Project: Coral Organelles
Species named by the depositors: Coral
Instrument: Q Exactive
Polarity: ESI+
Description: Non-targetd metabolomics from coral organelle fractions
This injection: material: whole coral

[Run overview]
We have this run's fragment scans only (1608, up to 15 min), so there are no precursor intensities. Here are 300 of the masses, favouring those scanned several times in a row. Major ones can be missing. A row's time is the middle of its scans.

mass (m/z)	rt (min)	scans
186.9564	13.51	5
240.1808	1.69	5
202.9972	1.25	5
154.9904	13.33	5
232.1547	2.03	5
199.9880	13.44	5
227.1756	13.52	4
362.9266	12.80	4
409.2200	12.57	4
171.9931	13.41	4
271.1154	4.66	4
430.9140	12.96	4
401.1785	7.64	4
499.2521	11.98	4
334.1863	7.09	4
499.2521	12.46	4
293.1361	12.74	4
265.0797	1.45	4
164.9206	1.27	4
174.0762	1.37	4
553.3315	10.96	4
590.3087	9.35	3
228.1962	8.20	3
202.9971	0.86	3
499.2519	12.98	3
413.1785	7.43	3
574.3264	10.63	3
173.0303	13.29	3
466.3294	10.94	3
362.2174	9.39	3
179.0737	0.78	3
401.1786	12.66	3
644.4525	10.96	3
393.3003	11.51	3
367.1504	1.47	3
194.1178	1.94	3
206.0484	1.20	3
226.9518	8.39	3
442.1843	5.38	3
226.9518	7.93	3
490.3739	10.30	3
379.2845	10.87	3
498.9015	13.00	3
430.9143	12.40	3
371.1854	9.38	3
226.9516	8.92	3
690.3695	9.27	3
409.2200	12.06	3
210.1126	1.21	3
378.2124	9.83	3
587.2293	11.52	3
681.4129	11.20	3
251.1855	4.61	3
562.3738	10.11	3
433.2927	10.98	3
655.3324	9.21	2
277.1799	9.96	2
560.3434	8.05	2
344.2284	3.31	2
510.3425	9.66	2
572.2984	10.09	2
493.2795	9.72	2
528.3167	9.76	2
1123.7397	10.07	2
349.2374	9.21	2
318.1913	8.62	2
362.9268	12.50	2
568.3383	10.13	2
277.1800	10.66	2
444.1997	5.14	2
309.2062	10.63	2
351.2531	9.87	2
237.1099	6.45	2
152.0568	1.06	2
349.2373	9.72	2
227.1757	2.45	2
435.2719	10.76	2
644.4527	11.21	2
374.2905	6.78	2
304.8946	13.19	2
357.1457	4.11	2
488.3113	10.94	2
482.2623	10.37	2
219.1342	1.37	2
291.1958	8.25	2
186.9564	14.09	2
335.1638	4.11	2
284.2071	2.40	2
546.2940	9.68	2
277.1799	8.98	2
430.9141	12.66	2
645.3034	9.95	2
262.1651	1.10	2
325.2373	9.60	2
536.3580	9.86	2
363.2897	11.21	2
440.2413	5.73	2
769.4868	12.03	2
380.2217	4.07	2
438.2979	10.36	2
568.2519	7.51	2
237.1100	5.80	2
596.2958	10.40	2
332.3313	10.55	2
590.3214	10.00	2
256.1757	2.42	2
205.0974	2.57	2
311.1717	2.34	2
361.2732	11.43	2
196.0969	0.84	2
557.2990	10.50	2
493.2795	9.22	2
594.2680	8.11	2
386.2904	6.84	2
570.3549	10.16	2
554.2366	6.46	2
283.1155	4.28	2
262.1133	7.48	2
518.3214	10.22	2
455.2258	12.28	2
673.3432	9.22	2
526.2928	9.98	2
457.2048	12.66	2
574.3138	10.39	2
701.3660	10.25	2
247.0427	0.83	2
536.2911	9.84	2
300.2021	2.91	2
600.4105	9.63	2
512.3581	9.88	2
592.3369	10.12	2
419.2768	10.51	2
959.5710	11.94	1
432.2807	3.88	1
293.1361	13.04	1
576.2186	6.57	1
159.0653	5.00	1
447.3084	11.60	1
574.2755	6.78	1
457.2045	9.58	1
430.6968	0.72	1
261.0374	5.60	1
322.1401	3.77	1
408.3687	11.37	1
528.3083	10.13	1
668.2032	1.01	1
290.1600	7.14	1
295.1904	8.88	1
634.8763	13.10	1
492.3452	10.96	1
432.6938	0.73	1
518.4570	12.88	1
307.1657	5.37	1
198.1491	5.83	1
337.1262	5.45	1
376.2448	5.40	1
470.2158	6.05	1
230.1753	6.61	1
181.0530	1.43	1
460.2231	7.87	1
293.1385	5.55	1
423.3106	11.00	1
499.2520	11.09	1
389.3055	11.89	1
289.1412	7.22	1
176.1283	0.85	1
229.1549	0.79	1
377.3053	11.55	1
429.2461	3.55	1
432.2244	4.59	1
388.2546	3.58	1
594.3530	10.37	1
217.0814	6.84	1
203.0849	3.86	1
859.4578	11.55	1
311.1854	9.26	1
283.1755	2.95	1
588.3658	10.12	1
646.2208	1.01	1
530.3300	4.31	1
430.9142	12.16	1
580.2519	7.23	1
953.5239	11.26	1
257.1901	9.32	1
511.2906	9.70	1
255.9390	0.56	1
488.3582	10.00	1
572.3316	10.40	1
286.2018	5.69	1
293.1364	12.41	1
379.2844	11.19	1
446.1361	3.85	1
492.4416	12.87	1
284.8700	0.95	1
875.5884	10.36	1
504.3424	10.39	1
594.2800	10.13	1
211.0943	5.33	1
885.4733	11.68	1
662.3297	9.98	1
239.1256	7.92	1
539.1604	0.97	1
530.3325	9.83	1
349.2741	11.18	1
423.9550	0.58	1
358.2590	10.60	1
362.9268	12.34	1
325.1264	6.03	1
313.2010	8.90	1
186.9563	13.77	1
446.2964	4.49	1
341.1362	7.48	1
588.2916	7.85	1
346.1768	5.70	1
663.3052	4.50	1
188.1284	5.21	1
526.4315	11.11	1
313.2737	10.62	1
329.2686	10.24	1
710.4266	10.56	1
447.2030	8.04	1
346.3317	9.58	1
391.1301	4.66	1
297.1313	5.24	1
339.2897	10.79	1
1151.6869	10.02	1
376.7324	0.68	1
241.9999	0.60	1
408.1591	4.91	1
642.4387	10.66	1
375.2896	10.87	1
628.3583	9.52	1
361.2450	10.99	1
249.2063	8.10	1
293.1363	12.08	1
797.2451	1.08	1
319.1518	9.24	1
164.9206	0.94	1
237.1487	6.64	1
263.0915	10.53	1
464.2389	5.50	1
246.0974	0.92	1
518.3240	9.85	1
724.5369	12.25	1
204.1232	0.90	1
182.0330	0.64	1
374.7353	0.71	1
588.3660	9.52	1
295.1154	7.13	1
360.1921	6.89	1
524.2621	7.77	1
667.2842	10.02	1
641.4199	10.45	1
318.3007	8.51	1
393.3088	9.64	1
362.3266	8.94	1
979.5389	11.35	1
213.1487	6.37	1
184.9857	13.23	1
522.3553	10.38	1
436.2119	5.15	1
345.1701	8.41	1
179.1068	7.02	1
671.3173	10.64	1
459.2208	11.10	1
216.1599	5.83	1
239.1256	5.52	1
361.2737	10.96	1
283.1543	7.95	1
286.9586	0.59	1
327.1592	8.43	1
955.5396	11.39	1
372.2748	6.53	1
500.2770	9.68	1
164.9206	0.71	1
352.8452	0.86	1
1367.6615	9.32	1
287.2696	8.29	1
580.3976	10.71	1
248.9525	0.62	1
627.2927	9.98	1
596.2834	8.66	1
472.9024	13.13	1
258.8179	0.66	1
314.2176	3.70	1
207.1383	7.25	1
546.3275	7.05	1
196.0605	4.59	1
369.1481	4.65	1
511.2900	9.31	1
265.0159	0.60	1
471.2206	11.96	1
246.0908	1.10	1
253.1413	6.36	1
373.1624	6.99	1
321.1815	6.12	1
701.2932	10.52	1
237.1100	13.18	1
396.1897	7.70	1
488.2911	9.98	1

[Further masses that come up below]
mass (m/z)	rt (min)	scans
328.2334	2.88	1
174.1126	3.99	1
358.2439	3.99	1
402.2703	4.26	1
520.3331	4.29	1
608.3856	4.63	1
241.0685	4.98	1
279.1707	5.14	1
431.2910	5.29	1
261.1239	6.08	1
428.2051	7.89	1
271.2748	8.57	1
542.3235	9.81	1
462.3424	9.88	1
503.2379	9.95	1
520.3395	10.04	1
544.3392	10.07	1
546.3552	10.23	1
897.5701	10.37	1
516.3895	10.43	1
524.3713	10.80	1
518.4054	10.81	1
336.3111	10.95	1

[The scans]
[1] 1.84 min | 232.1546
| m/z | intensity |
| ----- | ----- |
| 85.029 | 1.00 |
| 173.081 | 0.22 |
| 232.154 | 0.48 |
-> Level 3: CAR 4:0 | C11H21NO4 | [M+H]+.
Fragment ions:
  232.154 C11H22NO4+ precursor
  173.081 C8H13O4+ (loss of C3H9N)
  85.029 C4H5O2+

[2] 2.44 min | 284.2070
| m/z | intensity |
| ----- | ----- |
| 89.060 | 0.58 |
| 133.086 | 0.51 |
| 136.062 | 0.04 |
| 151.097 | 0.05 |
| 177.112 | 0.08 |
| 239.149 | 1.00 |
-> [M+NH4]+ of C12H26O6; best candidate, uncertain: 3,6,9,12,15-Pentaoxaheptadecan-1-ol, CCOCCOCCOCCOCCOCCO. (p = 0.55). Likely class: Organooxygen compounds.
Chance of each structure for C12H26O6 [M+NH4]+:
  3,6,9,12,15-Pentaoxaheptadecan-1-ol, CCOCCOCCOCCOCCOCCO 55%
  none of these 45%
Fragment ions:
  239.149 C10H23O6+ (loss of C2H7N)
  151.097 C6H15O4+
  133.086 C6H13O3+
  89.060 C4H9O2+

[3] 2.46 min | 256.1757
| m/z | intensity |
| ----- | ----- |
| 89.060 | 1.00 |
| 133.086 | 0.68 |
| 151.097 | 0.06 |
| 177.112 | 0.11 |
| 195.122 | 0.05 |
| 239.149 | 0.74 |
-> [M+NH4]+ of C10H22O6: pentaethylene glycol, OCCOCCOCCOCCOCCO. (p = 0.91).
Chance of each structure for C10H22O6 [M+NH4]+:
  pentaethylene glycol, OCCOCCOCCOCCOCCO 91%
  none of these 9%
Fragment ions:
  239.149 C10H23O6+ (loss of NH3)
  195.122 C8H19O5+ (loss of C2H7NO)
  177.112 C8H17O4+
  151.097 C6H15O4+
  133.086 C6H13O3+
  89.060 C4H9O2+

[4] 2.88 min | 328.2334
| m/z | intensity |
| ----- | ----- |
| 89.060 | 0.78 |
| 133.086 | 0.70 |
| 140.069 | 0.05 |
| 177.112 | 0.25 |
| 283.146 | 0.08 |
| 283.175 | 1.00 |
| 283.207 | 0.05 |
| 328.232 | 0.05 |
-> [M+NH4]+ of C14H30O7; best candidate, uncertain: CCOCCOCCOCCOCCOCCOCCO. (p = 0.63).
Chance of each structure for C14H30O7 [M+NH4]+:
  CCOCCOCCOCCOCCOCCOCCO 63%
  none of these 37%
Fragment ions:
  328.232 C14H34NO7+ precursor
  283.175 C12H27O7+ (loss of C2H7N)
  177.112 C8H17O4+
  133.086 C6H13O3+
  89.060 C4H9O2+

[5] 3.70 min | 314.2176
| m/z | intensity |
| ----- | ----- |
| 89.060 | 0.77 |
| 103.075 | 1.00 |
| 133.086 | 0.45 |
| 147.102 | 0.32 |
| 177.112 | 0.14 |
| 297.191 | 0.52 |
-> [M+NH4]+ of C13H28O7, probably hexaethylene glycol monomethyl ether, COCCOCCOCCOCCOCCOCCO. (p = 0.80).
Chance of each structure for C13H28O7 [M+NH4]+:
  hexaethylene glycol monomethyl ether, COCCOCCOCCOCCOCCOCCO 80%
  none of these 20%
Fragment ions:
  297.191 C13H29O7+ (loss of NH3)
  147.102 C7H15O3+
  133.086 C6H13O3+
  103.075 C5H11O2+
  89.060 C4H9O2+

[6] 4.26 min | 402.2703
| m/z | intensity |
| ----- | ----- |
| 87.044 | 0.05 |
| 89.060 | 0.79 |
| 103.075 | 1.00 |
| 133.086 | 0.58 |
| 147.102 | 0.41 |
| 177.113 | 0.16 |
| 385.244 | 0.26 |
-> [M+NH4]+ of C17H36O9, probably COCCOCCOCCOCCOCCOCCOCCOCCO. (p = 0.77).
Chance of each structure for C17H36O9 [M+NH4]+:
  COCCOCCOCCOCCOCCOCCOCCOCCO 77%
  none of these 23%
Fragment ions:
  385.244 C17H37O9+ (loss of NH3)
  177.113 C8H17O4+
  147.102 C7H15O3+
  133.086 C6H13O3+
  103.075 C5H11O2+
  89.060 C4H9O2+
  87.044 C4H7O2+

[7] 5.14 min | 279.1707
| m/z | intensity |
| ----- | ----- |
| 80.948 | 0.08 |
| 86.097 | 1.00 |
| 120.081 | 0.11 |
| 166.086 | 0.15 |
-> [M+H]+ of C15H22N2O3; a weak lead is H-Leu-Phe-OH, CC(C)CC(N)C(=O)NC(Cc1ccccc1)C(=O)O or something close to it. (p = 0.52).
Fragment ions:
  166.086 C9H12NO2+
  120.081 C8H10N+
  86.097 C5H12N+

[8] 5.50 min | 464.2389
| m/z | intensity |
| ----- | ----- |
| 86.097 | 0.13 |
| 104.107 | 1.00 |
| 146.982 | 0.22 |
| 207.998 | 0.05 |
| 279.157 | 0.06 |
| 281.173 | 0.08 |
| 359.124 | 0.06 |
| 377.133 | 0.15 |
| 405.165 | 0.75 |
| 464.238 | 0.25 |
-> Tentatively the lipid LPC 11:0;O (C19H40NO8P, [M+Na]+). (p = 0.53).
Fragment ions:
  464.238 C19H40NNaO8P+ precursor
  405.165 C16H31NaO8P+ (loss of C3H9N)
  377.133 C14H27NaO8P+ (loss of C5H13N)
  281.173 C14H26NaO4+
  207.998 C3H8NNaO6P+
  146.982 C2H5NaO4P+
  104.107 C5H14NO+
  86.097 C5H12N+

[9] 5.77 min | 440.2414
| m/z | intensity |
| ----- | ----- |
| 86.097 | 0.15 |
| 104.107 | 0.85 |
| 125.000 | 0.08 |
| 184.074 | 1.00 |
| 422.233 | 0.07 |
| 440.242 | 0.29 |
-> Tentatively the lipid PC 11:0 (C19H38NO8P, [M+H]+). (p = 0.94).
Fragment ions:
  440.242 C19H39NO8P+ precursor
  184.074 C5H15NO4P+
  125.000 C2H6O4P+
  104.107 C5H14NO+
  86.097 C5H12N+

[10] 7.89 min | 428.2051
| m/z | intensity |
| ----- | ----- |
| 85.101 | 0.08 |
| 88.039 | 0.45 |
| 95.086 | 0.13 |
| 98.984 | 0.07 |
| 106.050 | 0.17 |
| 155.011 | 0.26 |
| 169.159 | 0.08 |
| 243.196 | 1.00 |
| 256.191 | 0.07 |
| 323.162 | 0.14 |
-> Likely the lipid LPS 11:0 (C17H34NO9P, [M+H]+). (p = 0.76).
Fragment ions:
  323.162 C14H28O6P+
  256.191 C14H26NO3+
  243.196 C14H27O3+
  169.159 C11H21O+
  155.011 C3H8O5P+
  106.050 C3H8NO3+
  98.984 H4O4P+
  95.086 C7H11+
  88.039 C3H6NO2+
  85.101 C6H13+

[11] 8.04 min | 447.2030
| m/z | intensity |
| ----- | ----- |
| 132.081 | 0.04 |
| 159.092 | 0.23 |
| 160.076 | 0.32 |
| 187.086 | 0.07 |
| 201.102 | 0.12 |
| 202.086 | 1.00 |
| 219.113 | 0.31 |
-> [M+H]+ of C25H26N4O4; a weak lead is COC(=O)C(Cc1c[nH]c2ccccc12)NC(=O)C(Cc1c[nH]c2ccccc12)NC(C)=O or something close to it. (p = 0.64).
Fragment ions:
  219.113 C12H15N2O2+
  202.086 C12H12NO2+
  201.102 C12H13N2O+
  187.086 C11H11N2O+
  160.076 C10H10NO+
  159.092 C10H11N2+
  132.081 C9H10N+

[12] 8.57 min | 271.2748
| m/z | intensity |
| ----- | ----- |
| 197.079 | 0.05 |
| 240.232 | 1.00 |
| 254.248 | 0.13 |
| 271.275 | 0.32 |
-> [M+H]+ of C16H34N2O; a weak lead is N-[3-(methylamino)propyl]dodecanamide, CCCCCCCCCCCC(=O)NCCCNC or something close to it. (p = 0.66).
Fragment ions:
  271.275 C16H35N2O+ precursor
  254.248 C16H32NO+ (loss of NH3)
  240.232 C15H30NO+ (loss of CH5N)

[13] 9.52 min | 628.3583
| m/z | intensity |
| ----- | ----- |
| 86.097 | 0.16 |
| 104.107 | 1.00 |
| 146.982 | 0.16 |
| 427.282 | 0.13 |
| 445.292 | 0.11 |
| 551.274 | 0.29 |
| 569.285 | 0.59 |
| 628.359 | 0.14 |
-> Tentatively the lipid PC 22:2;O (C30H56NO9P, [M+Na]+). (p = 0.55).
Fragment ions:
  628.359 C30H56NNaO9P+ precursor
  569.285 C27H47NaO9P+ (loss of C3H9N)
  146.982 C2H5NaO4P+
  104.107 C5H14NO+
  86.097 C5H12N+

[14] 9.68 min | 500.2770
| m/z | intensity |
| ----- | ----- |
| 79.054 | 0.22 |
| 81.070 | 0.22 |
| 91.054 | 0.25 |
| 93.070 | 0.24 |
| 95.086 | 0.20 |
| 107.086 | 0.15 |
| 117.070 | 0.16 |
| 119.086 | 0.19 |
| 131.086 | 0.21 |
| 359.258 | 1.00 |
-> [M+H]+ of LPE 20:5, C25H42NO7P (rule-based lipid annotation).
Fragment ions:
  359.258 C23H35O3+
  131.086 C10H11+
  119.086 C9H11+
  117.070 C9H9+
  107.086 C8H11+
  95.086 C7H11+
  93.070 C7H9+
  91.054 C7H7+
  81.070 C6H9+
  79.054 C6H7+

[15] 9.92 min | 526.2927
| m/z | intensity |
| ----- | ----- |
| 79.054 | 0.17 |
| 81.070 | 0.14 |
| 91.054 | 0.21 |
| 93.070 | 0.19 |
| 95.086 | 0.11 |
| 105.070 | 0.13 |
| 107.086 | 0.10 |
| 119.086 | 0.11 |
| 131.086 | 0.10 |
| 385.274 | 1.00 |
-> Level 3: LPE 22:6 | C27H44NO7P | [M+H]+.
Fragment ions:
  385.274 C25H37O3+
  131.086 C10H11+
  119.086 C9H11+
  107.086 C8H11+
  105.070 C8H9+
  95.086 C7H11+
  93.070 C7H9+
  91.054 C7H7+
  81.070 C6H9+
  79.054 C6H7+

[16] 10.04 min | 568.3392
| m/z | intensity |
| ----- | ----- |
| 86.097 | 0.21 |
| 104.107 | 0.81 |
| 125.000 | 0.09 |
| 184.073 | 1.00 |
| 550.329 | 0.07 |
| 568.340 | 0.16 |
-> Lipid: LPC 22:6 (C30H50NO7P, [M+H]+).
Fragment ions:
  568.340 C30H51NO7P+ precursor
  550.329 C30H49NO6P+ (loss of H2O)
  184.073 C5H15NO4P+
  125.000 C2H6O4P+
  104.107 C5H14NO+
  86.097 C5H12N+

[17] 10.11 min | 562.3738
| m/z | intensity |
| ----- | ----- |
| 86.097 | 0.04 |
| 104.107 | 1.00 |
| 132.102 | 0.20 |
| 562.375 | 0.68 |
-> [M+H]+ of C32H51NO7; a weak lead is LDGCC 22:6, CCC=CCC=CCC=CCC=CCC=CCC=CCCC(=O)OCC(O)COC(OCC[N+](C)(C)C)C(=O)[O-] or something close to it. (p = 0.67). Likely class: Glycerolipids.
Fragment ions:
  562.375 C32H52NO7+ precursor
  132.102 C6H14NO2+
  104.107 C5H14NO+
  86.097 C5H12N+

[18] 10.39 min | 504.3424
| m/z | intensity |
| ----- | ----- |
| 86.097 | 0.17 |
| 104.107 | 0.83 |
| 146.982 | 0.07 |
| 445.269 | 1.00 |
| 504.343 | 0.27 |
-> Tentatively the lipid LPC O-16:0 (C24H52NO6P, [M+Na]+). (p = 0.64).
Fragment ions:
  504.343 C24H52NNaO6P+ precursor
  445.269 C21H43NaO6P+ (loss of C3H9N)
  146.982 C2H5NaO4P+
  104.107 C5H14NO+
  86.097 C5H12N+

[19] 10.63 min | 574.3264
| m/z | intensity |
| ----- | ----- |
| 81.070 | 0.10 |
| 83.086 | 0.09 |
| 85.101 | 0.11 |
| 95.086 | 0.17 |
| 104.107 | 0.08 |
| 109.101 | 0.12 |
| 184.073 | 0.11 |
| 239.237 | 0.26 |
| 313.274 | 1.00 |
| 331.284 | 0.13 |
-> Tentatively the lipid SQMG 16:0 (C25H48O11S, [M+NH4]+). (p = 0.59).
Fragment ions:
  331.284 C19H39O4+
  313.274 C19H37O3+
  239.237 C16H31O+
  109.101 C8H13+
  95.086 C7H11+
  85.101 C6H13+
  83.086 C6H11+
  81.070 C6H9+

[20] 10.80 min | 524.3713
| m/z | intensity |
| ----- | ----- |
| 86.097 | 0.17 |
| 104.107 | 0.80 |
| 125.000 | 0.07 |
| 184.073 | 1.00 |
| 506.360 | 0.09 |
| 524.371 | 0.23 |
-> LPC 18:0, C26H54NO7P, [M+H]+; lysophosphatidylcholine by its class-specific fragments.
Fragment ions:
  524.371 C26H55NO7P+ precursor
  506.360 C26H53NO6P+ (loss of H2O)
  184.073 C5H15NO4P+
  125.000 C2H6O4P+
  104.107 C5H14NO+
  86.097 C5H12N+

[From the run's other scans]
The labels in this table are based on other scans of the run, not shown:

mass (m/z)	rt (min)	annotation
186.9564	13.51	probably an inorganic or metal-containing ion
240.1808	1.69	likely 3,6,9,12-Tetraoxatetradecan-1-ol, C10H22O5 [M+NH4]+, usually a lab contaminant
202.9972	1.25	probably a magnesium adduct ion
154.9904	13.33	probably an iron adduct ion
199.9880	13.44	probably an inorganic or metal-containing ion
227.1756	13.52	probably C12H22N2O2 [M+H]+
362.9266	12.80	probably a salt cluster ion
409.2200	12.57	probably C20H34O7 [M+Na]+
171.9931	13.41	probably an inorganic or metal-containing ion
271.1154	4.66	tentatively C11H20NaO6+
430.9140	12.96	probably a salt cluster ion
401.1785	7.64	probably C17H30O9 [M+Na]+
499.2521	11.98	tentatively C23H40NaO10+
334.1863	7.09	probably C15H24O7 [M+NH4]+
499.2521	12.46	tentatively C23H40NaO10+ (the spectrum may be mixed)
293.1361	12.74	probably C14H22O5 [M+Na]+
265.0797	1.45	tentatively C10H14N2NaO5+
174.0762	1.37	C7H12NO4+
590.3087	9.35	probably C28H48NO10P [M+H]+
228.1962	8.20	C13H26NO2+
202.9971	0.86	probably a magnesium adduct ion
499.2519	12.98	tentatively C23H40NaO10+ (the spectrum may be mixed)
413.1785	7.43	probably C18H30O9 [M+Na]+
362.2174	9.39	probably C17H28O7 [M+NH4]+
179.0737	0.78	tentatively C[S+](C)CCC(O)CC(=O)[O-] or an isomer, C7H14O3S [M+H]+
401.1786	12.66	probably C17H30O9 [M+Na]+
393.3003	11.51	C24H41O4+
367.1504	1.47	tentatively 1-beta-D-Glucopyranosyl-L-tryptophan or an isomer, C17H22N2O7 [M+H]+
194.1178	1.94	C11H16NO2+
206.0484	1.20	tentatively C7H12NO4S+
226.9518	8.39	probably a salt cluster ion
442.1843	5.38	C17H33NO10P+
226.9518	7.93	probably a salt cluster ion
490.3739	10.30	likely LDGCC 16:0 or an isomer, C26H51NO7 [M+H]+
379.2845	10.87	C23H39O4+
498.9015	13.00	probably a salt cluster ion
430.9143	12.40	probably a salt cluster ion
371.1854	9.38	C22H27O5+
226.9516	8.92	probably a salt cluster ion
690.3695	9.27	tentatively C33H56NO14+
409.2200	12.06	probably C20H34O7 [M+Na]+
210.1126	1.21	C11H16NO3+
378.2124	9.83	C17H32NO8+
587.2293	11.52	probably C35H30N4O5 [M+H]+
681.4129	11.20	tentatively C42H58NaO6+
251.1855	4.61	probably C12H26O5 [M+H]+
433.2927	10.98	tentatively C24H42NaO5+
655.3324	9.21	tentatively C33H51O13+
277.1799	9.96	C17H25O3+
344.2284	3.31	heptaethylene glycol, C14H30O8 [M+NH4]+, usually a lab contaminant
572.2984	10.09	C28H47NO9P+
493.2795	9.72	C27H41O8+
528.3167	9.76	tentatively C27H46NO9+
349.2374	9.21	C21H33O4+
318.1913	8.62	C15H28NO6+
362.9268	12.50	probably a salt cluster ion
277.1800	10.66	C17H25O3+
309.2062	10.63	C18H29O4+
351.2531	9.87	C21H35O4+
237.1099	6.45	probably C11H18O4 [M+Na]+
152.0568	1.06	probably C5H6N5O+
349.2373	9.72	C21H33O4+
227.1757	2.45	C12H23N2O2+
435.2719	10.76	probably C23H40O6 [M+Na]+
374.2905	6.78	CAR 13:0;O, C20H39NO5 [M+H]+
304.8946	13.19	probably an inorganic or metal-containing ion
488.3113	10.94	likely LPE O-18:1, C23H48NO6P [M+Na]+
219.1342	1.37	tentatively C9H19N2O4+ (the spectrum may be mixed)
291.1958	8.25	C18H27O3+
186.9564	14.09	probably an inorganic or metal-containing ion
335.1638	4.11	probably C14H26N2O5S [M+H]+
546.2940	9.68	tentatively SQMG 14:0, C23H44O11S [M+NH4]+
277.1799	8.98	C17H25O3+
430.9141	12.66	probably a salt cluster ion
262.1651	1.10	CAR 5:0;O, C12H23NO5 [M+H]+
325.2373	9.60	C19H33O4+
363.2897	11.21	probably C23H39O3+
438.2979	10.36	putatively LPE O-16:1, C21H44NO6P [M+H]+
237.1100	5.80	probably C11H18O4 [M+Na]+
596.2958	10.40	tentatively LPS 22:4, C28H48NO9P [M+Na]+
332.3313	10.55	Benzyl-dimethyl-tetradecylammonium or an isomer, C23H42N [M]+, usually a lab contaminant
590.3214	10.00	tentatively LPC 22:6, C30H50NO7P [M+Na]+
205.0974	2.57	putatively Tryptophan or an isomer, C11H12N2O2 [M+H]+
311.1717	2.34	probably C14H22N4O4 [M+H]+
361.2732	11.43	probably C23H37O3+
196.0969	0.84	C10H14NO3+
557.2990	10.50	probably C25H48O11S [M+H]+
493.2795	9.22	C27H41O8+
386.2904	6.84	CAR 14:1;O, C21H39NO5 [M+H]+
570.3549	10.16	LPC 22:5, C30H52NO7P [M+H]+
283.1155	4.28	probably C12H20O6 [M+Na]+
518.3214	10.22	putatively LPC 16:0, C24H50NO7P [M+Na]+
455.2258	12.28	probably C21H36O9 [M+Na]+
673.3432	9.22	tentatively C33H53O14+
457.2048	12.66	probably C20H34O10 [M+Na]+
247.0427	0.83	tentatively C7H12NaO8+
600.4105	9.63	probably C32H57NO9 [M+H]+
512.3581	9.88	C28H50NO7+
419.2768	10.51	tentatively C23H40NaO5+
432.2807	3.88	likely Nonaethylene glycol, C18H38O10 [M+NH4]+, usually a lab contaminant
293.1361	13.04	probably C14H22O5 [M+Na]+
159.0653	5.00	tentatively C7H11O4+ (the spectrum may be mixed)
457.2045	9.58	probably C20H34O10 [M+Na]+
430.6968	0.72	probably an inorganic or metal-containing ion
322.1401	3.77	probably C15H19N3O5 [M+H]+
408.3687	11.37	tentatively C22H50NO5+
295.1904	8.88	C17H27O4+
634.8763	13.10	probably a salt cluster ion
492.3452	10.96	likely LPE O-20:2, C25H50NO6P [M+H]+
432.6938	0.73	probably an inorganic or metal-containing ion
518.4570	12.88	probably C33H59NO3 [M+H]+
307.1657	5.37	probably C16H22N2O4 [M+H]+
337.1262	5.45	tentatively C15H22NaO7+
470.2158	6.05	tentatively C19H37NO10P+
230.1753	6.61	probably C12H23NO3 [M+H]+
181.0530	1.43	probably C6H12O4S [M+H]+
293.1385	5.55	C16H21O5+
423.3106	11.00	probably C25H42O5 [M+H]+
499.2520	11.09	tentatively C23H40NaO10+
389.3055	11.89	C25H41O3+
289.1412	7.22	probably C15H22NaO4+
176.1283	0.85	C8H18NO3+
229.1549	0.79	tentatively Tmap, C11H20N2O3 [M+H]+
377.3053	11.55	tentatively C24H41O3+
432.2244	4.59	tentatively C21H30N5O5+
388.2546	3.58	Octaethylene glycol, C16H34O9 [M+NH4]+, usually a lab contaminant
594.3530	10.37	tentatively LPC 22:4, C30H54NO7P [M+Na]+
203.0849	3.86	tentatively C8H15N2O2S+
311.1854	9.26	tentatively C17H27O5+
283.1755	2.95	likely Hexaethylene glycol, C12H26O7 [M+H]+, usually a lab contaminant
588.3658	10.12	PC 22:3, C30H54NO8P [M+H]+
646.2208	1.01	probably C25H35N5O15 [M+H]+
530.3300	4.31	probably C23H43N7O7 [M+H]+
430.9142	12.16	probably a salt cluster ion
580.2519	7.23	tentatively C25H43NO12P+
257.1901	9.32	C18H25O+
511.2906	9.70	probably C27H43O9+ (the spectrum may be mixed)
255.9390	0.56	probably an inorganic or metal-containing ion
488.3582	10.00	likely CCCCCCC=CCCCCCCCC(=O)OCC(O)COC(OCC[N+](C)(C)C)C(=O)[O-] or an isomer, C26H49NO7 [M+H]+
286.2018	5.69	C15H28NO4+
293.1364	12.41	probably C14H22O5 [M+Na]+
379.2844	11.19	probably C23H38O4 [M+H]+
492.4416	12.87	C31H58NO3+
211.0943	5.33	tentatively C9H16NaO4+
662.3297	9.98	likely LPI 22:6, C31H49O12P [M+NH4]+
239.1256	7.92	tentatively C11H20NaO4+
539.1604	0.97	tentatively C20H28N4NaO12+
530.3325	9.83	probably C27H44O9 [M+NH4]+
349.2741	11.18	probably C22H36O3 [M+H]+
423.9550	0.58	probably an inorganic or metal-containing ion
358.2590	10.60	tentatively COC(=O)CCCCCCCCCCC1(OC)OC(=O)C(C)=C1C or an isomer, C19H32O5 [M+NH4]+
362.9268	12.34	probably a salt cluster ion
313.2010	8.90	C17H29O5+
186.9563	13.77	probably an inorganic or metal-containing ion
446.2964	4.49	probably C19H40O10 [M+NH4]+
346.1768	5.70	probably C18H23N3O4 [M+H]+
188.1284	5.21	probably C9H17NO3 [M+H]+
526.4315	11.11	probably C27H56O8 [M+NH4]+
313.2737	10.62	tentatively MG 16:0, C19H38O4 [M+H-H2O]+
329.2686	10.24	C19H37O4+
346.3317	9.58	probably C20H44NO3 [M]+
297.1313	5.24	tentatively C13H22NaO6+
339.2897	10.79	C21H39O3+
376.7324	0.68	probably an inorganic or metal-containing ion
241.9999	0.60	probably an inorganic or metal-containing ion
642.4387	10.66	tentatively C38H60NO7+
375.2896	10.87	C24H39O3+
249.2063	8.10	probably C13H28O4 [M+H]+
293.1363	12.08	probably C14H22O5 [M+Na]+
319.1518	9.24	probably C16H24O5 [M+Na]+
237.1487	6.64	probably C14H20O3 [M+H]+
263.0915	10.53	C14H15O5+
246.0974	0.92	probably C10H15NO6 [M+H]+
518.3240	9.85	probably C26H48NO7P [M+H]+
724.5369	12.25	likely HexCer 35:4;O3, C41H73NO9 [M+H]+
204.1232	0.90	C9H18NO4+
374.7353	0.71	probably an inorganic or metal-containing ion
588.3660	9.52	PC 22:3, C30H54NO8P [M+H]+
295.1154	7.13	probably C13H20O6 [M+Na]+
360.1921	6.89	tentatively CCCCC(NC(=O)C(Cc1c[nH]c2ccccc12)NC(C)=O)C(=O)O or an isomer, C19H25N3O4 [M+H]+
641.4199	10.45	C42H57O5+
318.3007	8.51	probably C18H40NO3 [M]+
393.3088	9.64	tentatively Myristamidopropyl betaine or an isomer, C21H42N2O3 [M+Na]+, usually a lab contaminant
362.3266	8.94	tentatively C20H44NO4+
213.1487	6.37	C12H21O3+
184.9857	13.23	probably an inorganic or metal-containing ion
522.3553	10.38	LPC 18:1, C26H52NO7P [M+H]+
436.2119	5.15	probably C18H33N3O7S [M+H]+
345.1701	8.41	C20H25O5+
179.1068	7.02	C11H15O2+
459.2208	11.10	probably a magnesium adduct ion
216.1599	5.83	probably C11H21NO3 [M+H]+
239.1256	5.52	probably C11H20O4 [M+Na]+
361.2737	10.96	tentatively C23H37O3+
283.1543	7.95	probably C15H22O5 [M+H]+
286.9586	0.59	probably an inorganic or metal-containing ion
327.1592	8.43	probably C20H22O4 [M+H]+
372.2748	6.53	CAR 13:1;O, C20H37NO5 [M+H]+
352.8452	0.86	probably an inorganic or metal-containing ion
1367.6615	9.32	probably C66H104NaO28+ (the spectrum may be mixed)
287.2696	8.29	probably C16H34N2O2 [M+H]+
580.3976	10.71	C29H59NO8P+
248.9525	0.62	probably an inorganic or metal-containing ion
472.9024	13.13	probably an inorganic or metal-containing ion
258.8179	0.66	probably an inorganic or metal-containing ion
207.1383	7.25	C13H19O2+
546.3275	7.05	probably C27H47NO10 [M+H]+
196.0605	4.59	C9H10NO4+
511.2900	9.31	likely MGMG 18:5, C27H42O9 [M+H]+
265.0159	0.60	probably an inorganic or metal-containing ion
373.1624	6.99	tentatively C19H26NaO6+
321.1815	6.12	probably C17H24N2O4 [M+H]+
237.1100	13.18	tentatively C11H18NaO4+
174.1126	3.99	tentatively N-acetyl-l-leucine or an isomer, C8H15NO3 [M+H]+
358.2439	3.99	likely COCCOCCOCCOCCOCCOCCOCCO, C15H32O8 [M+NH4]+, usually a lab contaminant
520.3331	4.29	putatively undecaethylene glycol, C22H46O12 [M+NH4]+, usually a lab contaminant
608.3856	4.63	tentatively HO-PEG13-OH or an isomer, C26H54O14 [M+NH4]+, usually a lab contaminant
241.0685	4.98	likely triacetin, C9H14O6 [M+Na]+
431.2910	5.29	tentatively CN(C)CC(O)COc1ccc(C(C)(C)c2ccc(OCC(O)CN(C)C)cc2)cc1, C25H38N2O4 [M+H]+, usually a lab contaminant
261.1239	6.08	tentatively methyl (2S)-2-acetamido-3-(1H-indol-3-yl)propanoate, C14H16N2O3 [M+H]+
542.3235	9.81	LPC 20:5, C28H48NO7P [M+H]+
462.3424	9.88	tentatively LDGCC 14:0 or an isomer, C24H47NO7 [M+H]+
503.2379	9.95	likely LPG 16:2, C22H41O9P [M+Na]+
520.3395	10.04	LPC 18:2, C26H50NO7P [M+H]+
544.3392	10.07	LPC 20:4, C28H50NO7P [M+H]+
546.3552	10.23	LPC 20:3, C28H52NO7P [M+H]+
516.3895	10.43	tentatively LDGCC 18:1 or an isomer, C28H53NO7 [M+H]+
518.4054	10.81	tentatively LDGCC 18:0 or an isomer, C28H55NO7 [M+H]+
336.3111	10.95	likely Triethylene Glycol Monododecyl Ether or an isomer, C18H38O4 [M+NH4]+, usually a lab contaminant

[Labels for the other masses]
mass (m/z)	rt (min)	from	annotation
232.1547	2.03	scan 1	CAR 4:0, C11H21NO4 [M+H]+
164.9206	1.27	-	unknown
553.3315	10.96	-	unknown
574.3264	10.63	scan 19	tentatively SQMG 16:0, C25H48O11S [M+NH4]+
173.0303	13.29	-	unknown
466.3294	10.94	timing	probably [M+H]+ of the molecule that gives 488.3113 (likely LPE O-18:1)
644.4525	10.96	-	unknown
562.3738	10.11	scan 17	tentatively LDGCC 22:6 or an isomer, C32H51NO7 [M+H]+
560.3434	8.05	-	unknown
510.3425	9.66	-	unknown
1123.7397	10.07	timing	probably [2M+H]+ of the molecule that gives 562.3738 (tentatively LDGCC 22:6 or an isomer)
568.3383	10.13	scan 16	LPC 22:6, C30H50NO7P [M+H]+
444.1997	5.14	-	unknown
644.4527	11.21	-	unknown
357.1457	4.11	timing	probably [M+Na]+ of the molecule that gives 335.1638 (C14H26N2O5S)
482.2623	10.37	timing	probably [M+2Na-H]+ of the molecule that gives 438.2979 (putatively LPE O-16:1)
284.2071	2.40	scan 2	tentatively 3,6,9,12,15-Pentaoxaheptadecan-1-ol, C12H26O6 [M+NH4]+, usually a lab contaminant
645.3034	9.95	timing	probably [M+H]+ of the molecule that gives 662.3297 (likely LPI 22:6)
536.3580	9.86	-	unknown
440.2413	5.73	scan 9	tentatively PC 11:0, C19H38NO8P [M+H]+
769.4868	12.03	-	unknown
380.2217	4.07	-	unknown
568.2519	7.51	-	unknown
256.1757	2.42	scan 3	pentaethylene glycol, C10H22O6 [M+NH4]+, usually a lab contaminant
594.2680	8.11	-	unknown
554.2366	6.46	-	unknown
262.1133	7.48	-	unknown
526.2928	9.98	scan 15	LPE 22:6, C27H44NO7P [M+H]+
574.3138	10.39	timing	probably [M+H]+ of the molecule that gives 596.2958 (tentatively LPS 22:4)
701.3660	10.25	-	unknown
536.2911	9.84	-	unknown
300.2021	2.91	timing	probably [M+NH4]+ of the molecule that gives 283.1755 (likely Hexaethylene glycol), usually a lab contaminant
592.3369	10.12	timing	probably [M+Na]+ of the molecule that gives 570.3549 (LPC 22:5)
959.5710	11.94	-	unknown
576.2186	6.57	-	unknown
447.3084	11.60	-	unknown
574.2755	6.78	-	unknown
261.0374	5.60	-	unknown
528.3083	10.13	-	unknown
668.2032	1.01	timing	probably [M+Na]+ of the molecule that gives 646.2208 (C25H35N5O15)
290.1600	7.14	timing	probably [M+NH4]+ of the molecule that gives 295.1154 (C13H20O6)
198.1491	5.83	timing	probably [M+H-H2O]+ of the molecule that gives 216.1599 (C11H21NO3)
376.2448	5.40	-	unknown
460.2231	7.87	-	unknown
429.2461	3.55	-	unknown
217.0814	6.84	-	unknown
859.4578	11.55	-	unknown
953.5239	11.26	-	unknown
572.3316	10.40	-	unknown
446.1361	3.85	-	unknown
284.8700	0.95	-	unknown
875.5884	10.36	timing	probably [2M+H]+ of the molecule that gives 438.2979 (putatively LPE O-16:1)
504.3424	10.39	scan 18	tentatively LPC O-16:0, C24H52NO6P [M+Na]+
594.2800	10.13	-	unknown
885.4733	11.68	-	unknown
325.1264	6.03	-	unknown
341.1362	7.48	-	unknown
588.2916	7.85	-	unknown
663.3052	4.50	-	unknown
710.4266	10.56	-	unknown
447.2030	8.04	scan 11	tentatively COC(=O)C(Cc1c[nH]c2ccccc12)NC(=O)C(Cc1c[nH]c2ccccc12)NC(C)=O or an isomer, C25H26N4O4 [M+H]+
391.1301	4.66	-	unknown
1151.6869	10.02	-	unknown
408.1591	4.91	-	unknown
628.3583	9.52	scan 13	tentatively PC 22:2;O, C30H56NO9P [M+Na]+
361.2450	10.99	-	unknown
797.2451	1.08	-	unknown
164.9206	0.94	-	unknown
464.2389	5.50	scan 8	tentatively LPC 11:0;O, C19H40NO8P [M+Na]+
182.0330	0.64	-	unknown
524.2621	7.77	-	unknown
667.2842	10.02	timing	probably [M+Na]+ of the molecule that gives 662.3297 (likely LPI 22:6)
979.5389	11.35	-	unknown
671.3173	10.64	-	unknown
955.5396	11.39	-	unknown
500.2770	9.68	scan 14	LPE 20:5, C25H42NO7P [M+H]+
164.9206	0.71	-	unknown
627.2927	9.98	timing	probably [M+H-H2O]+ of the molecule that gives 662.3297 (likely LPI 22:6)
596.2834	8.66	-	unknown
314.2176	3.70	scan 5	likely hexaethylene glycol monomethyl ether, C13H28O7 [M+NH4]+, usually a lab contaminant
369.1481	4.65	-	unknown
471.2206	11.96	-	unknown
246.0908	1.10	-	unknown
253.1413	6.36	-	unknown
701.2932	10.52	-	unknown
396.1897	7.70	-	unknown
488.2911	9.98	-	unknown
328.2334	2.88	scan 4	tentatively CCOCCOCCOCCOCCOCCOCCO, C14H30O7 [M+NH4]+, usually a lab contaminant
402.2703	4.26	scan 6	likely COCCOCCOCCOCCOCCOCCOCCOCCO, C17H36O9 [M+NH4]+, usually a lab contaminant
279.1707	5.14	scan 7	tentatively H-Leu-Phe-OH or an isomer, C15H22N2O3 [M+H]+
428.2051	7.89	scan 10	likely LPS 11:0, C17H34NO9P [M+H]+
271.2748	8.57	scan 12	tentatively N-[3-(methylamino)propyl]dodecanamide or an isomer, C16H34N2O [M+H]+, usually a lab contaminant
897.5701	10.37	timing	probably [2M+Na]+ of the molecule that gives 438.2979 (putatively LPE O-16:1)
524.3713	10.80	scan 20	LPC 18:0, C26H54NO7P [M+H]+

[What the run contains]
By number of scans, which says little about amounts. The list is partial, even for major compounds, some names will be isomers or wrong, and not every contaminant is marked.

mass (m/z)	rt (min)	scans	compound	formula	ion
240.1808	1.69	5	likely 3,6,9,12-Tetraoxatetradecan-1-ol, usually a lab contaminant	C10H22O5	[M+NH4]+
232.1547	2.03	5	CAR 4:0	C11H21NO4	[M+H]+
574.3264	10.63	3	tentatively SQMG 16:0	C25H48O11S	[M+NH4]+
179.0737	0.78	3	tentatively C[S+](C)CCC(O)CC(=O)[O-] or an isomer	C7H14O3S	[M+H]+
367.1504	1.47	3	tentatively 1-beta-D-Glucopyranosyl-L-tryptophan or an isomer	C17H22N2O7	[M+H]+
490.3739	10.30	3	likely LDGCC 16:0 or an isomer	C26H51NO7	[M+H]+
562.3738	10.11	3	tentatively LDGCC 22:6 or an isomer	C32H51NO7	[M+H]+
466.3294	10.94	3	likely LPE O-18:1	C23H48NO6P	probably [M+H]+
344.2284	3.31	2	heptaethylene glycol, usually a lab contaminant	C14H30O8	[M+NH4]+
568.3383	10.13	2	LPC 22:6	C30H50NO7P	[M+H]+
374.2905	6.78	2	CAR 13:0;O	C20H39NO5	[M+H]+
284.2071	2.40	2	tentatively 3,6,9,12,15-Pentaoxaheptadecan-1-ol, usually a lab contaminant	C12H26O6	[M+NH4]+
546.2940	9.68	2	tentatively SQMG 14:0	C23H44O11S	[M+NH4]+
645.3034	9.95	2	likely LPI 22:6	C31H49O12P	probably [M+H]+
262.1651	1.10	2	CAR 5:0;O	C12H23NO5	[M+H]+
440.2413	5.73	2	tentatively PC 11:0	C19H38NO8P	[M+H]+
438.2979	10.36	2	putatively LPE O-16:1	C21H44NO6P	[M+H]+
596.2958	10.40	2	tentatively LPS 22:4	C28H48NO9P	[M+Na]+
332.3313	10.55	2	Benzyl-dimethyl-tetradecylammonium or an isomer, usually a lab contaminant	C23H42N	[M]+
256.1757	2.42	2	pentaethylene glycol, usually a lab contaminant	C10H22O6	[M+NH4]+
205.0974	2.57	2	putatively Tryptophan or an isomer	C11H12N2O2	[M+H]+
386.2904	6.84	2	CAR 14:1;O	C21H39NO5	[M+H]+
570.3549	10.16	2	LPC 22:5	C30H52NO7P	[M+H]+
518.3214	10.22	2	putatively LPC 16:0	C24H50NO7P	[M+Na]+
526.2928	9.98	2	LPE 22:6	C27H44NO7P	[M+H]+
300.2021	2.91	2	likely Hexaethylene glycol, usually a lab contaminant	C12H26O7	probably [M+NH4]+
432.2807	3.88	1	likely Nonaethylene glycol, usually a lab contaminant	C18H38O10	[M+NH4]+
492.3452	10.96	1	likely LPE O-20:2	C25H50NO6P	[M+H]+
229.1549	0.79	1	tentatively Tmap	C11H20N2O3	[M+H]+
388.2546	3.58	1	Octaethylene glycol, usually a lab contaminant	C16H34O9	[M+NH4]+
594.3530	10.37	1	tentatively LPC 22:4	C30H54NO7P	[M+Na]+
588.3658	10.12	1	PC 22:3	C30H54NO8P	[M+H]+
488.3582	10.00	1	likely CCCCCCC=CCCCCCCCC(=O)OCC(O)COC(OCC[N+](C)(C)C)C(=O)[O-] or an isomer	C26H49NO7	[M+H]+
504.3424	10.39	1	tentatively LPC O-16:0	C24H52NO6P	[M+Na]+
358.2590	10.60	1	tentatively COC(=O)CCCCCCCCCCC1(OC)OC(=O)C(C)=C1C or an isomer	C19H32O5	[M+NH4]+
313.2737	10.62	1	tentatively MG 16:0	C19H38O4	[M+H-H2O]+
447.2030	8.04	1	tentatively COC(=O)C(Cc1c[nH]c2ccccc12)NC(=O)C(Cc1c[nH]c2ccccc12)NC(C)=O or an isomer	C25H26N4O4	[M+H]+
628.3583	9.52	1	tentatively PC 22:2;O	C30H56NO9P	[M+Na]+
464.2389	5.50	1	tentatively LPC 11:0;O	C19H40NO8P	[M+Na]+
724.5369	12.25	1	likely HexCer 35:4;O3	C41H73NO9	[M+H]+
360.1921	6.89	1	tentatively CCCCC(NC(=O)C(Cc1c[nH]c2ccccc12)NC(C)=O)C(=O)O or an isomer	C19H25N3O4	[M+H]+
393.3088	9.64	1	tentatively Myristamidopropyl betaine or an isomer, usually a lab contaminant	C21H42N2O3	[M+Na]+
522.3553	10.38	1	LPC 18:1	C26H52NO7P	[M+H]+
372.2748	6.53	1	CAR 13:1;O	C20H37NO5	[M+H]+
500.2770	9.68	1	LPE 20:5	C25H42NO7P	[M+H]+
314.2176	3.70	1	likely hexaethylene glycol monomethyl ether, usually a lab contaminant	C13H28O7	[M+NH4]+
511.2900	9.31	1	likely MGMG 18:5	C27H42O9	[M+H]+
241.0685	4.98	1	likely triacetin	C9H14O6	[M+Na]+
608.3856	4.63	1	tentatively HO-PEG13-OH or an isomer, usually a lab contaminant	C26H54O14	[M+NH4]+
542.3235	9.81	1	LPC 20:5	C28H48NO7P	[M+H]+
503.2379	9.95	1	likely LPG 16:2	C22H41O9P	[M+Na]+
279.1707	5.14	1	tentatively H-Leu-Phe-OH or an isomer	C15H22N2O3	[M+H]+
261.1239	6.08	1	tentatively methyl (2S)-2-acetamido-3-(1H-indol-3-yl)propanoate	C14H16N2O3	[M+H]+
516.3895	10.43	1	tentatively LDGCC 18:1 or an isomer	C28H53NO7	[M+H]+
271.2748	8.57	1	tentatively N-[3-(methylamino)propyl]dodecanamide or an isomer, usually a lab contaminant	C16H34N2O	[M+H]+
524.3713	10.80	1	LPC 18:0	C26H54NO7P	[M+H]+
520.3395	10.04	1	LPC 18:2	C26H50NO7P	[M+H]+
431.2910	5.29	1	tentatively CN(C)CC(O)COc1ccc(C(C)(C)c2ccc(OCC(O)CN(C)C)cc2)cc1, usually a lab contaminant	C25H38N2O4	[M+H]+
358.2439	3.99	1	likely COCCOCCOCCOCCOCCOCCOCCO, usually a lab contaminant	C15H32O8	[M+NH4]+
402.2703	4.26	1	likely COCCOCCOCCOCCOCCOCCOCCOCCO, usually a lab contaminant	C17H36O9	[M+NH4]+
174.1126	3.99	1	tentatively N-acetyl-l-leucine or an isomer	C8H15NO3	[M+H]+
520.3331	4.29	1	putatively undecaethylene glycol, usually a lab contaminant	C22H46O12	[M+NH4]+
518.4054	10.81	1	tentatively LDGCC 18:0 or an isomer	C28H55NO7	[M+H]+
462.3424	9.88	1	tentatively LDGCC 14:0 or an isomer	C24H47NO7	[M+H]+
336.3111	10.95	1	likely Triethylene Glycol Monododecyl Ether or an isomer, usually a lab contaminant	C18H38O4	[M+NH4]+
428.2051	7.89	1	likely LPS 11:0	C17H34NO9P	[M+H]+
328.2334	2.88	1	tentatively CCOCCOCCOCCOCCOCCOCCO, usually a lab contaminant	C14H30O7	[M+NH4]+
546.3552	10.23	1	LPC 20:3	C28H52NO7P	[M+H]+
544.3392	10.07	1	LPC 20:4	C28H50NO7P	[M+H]+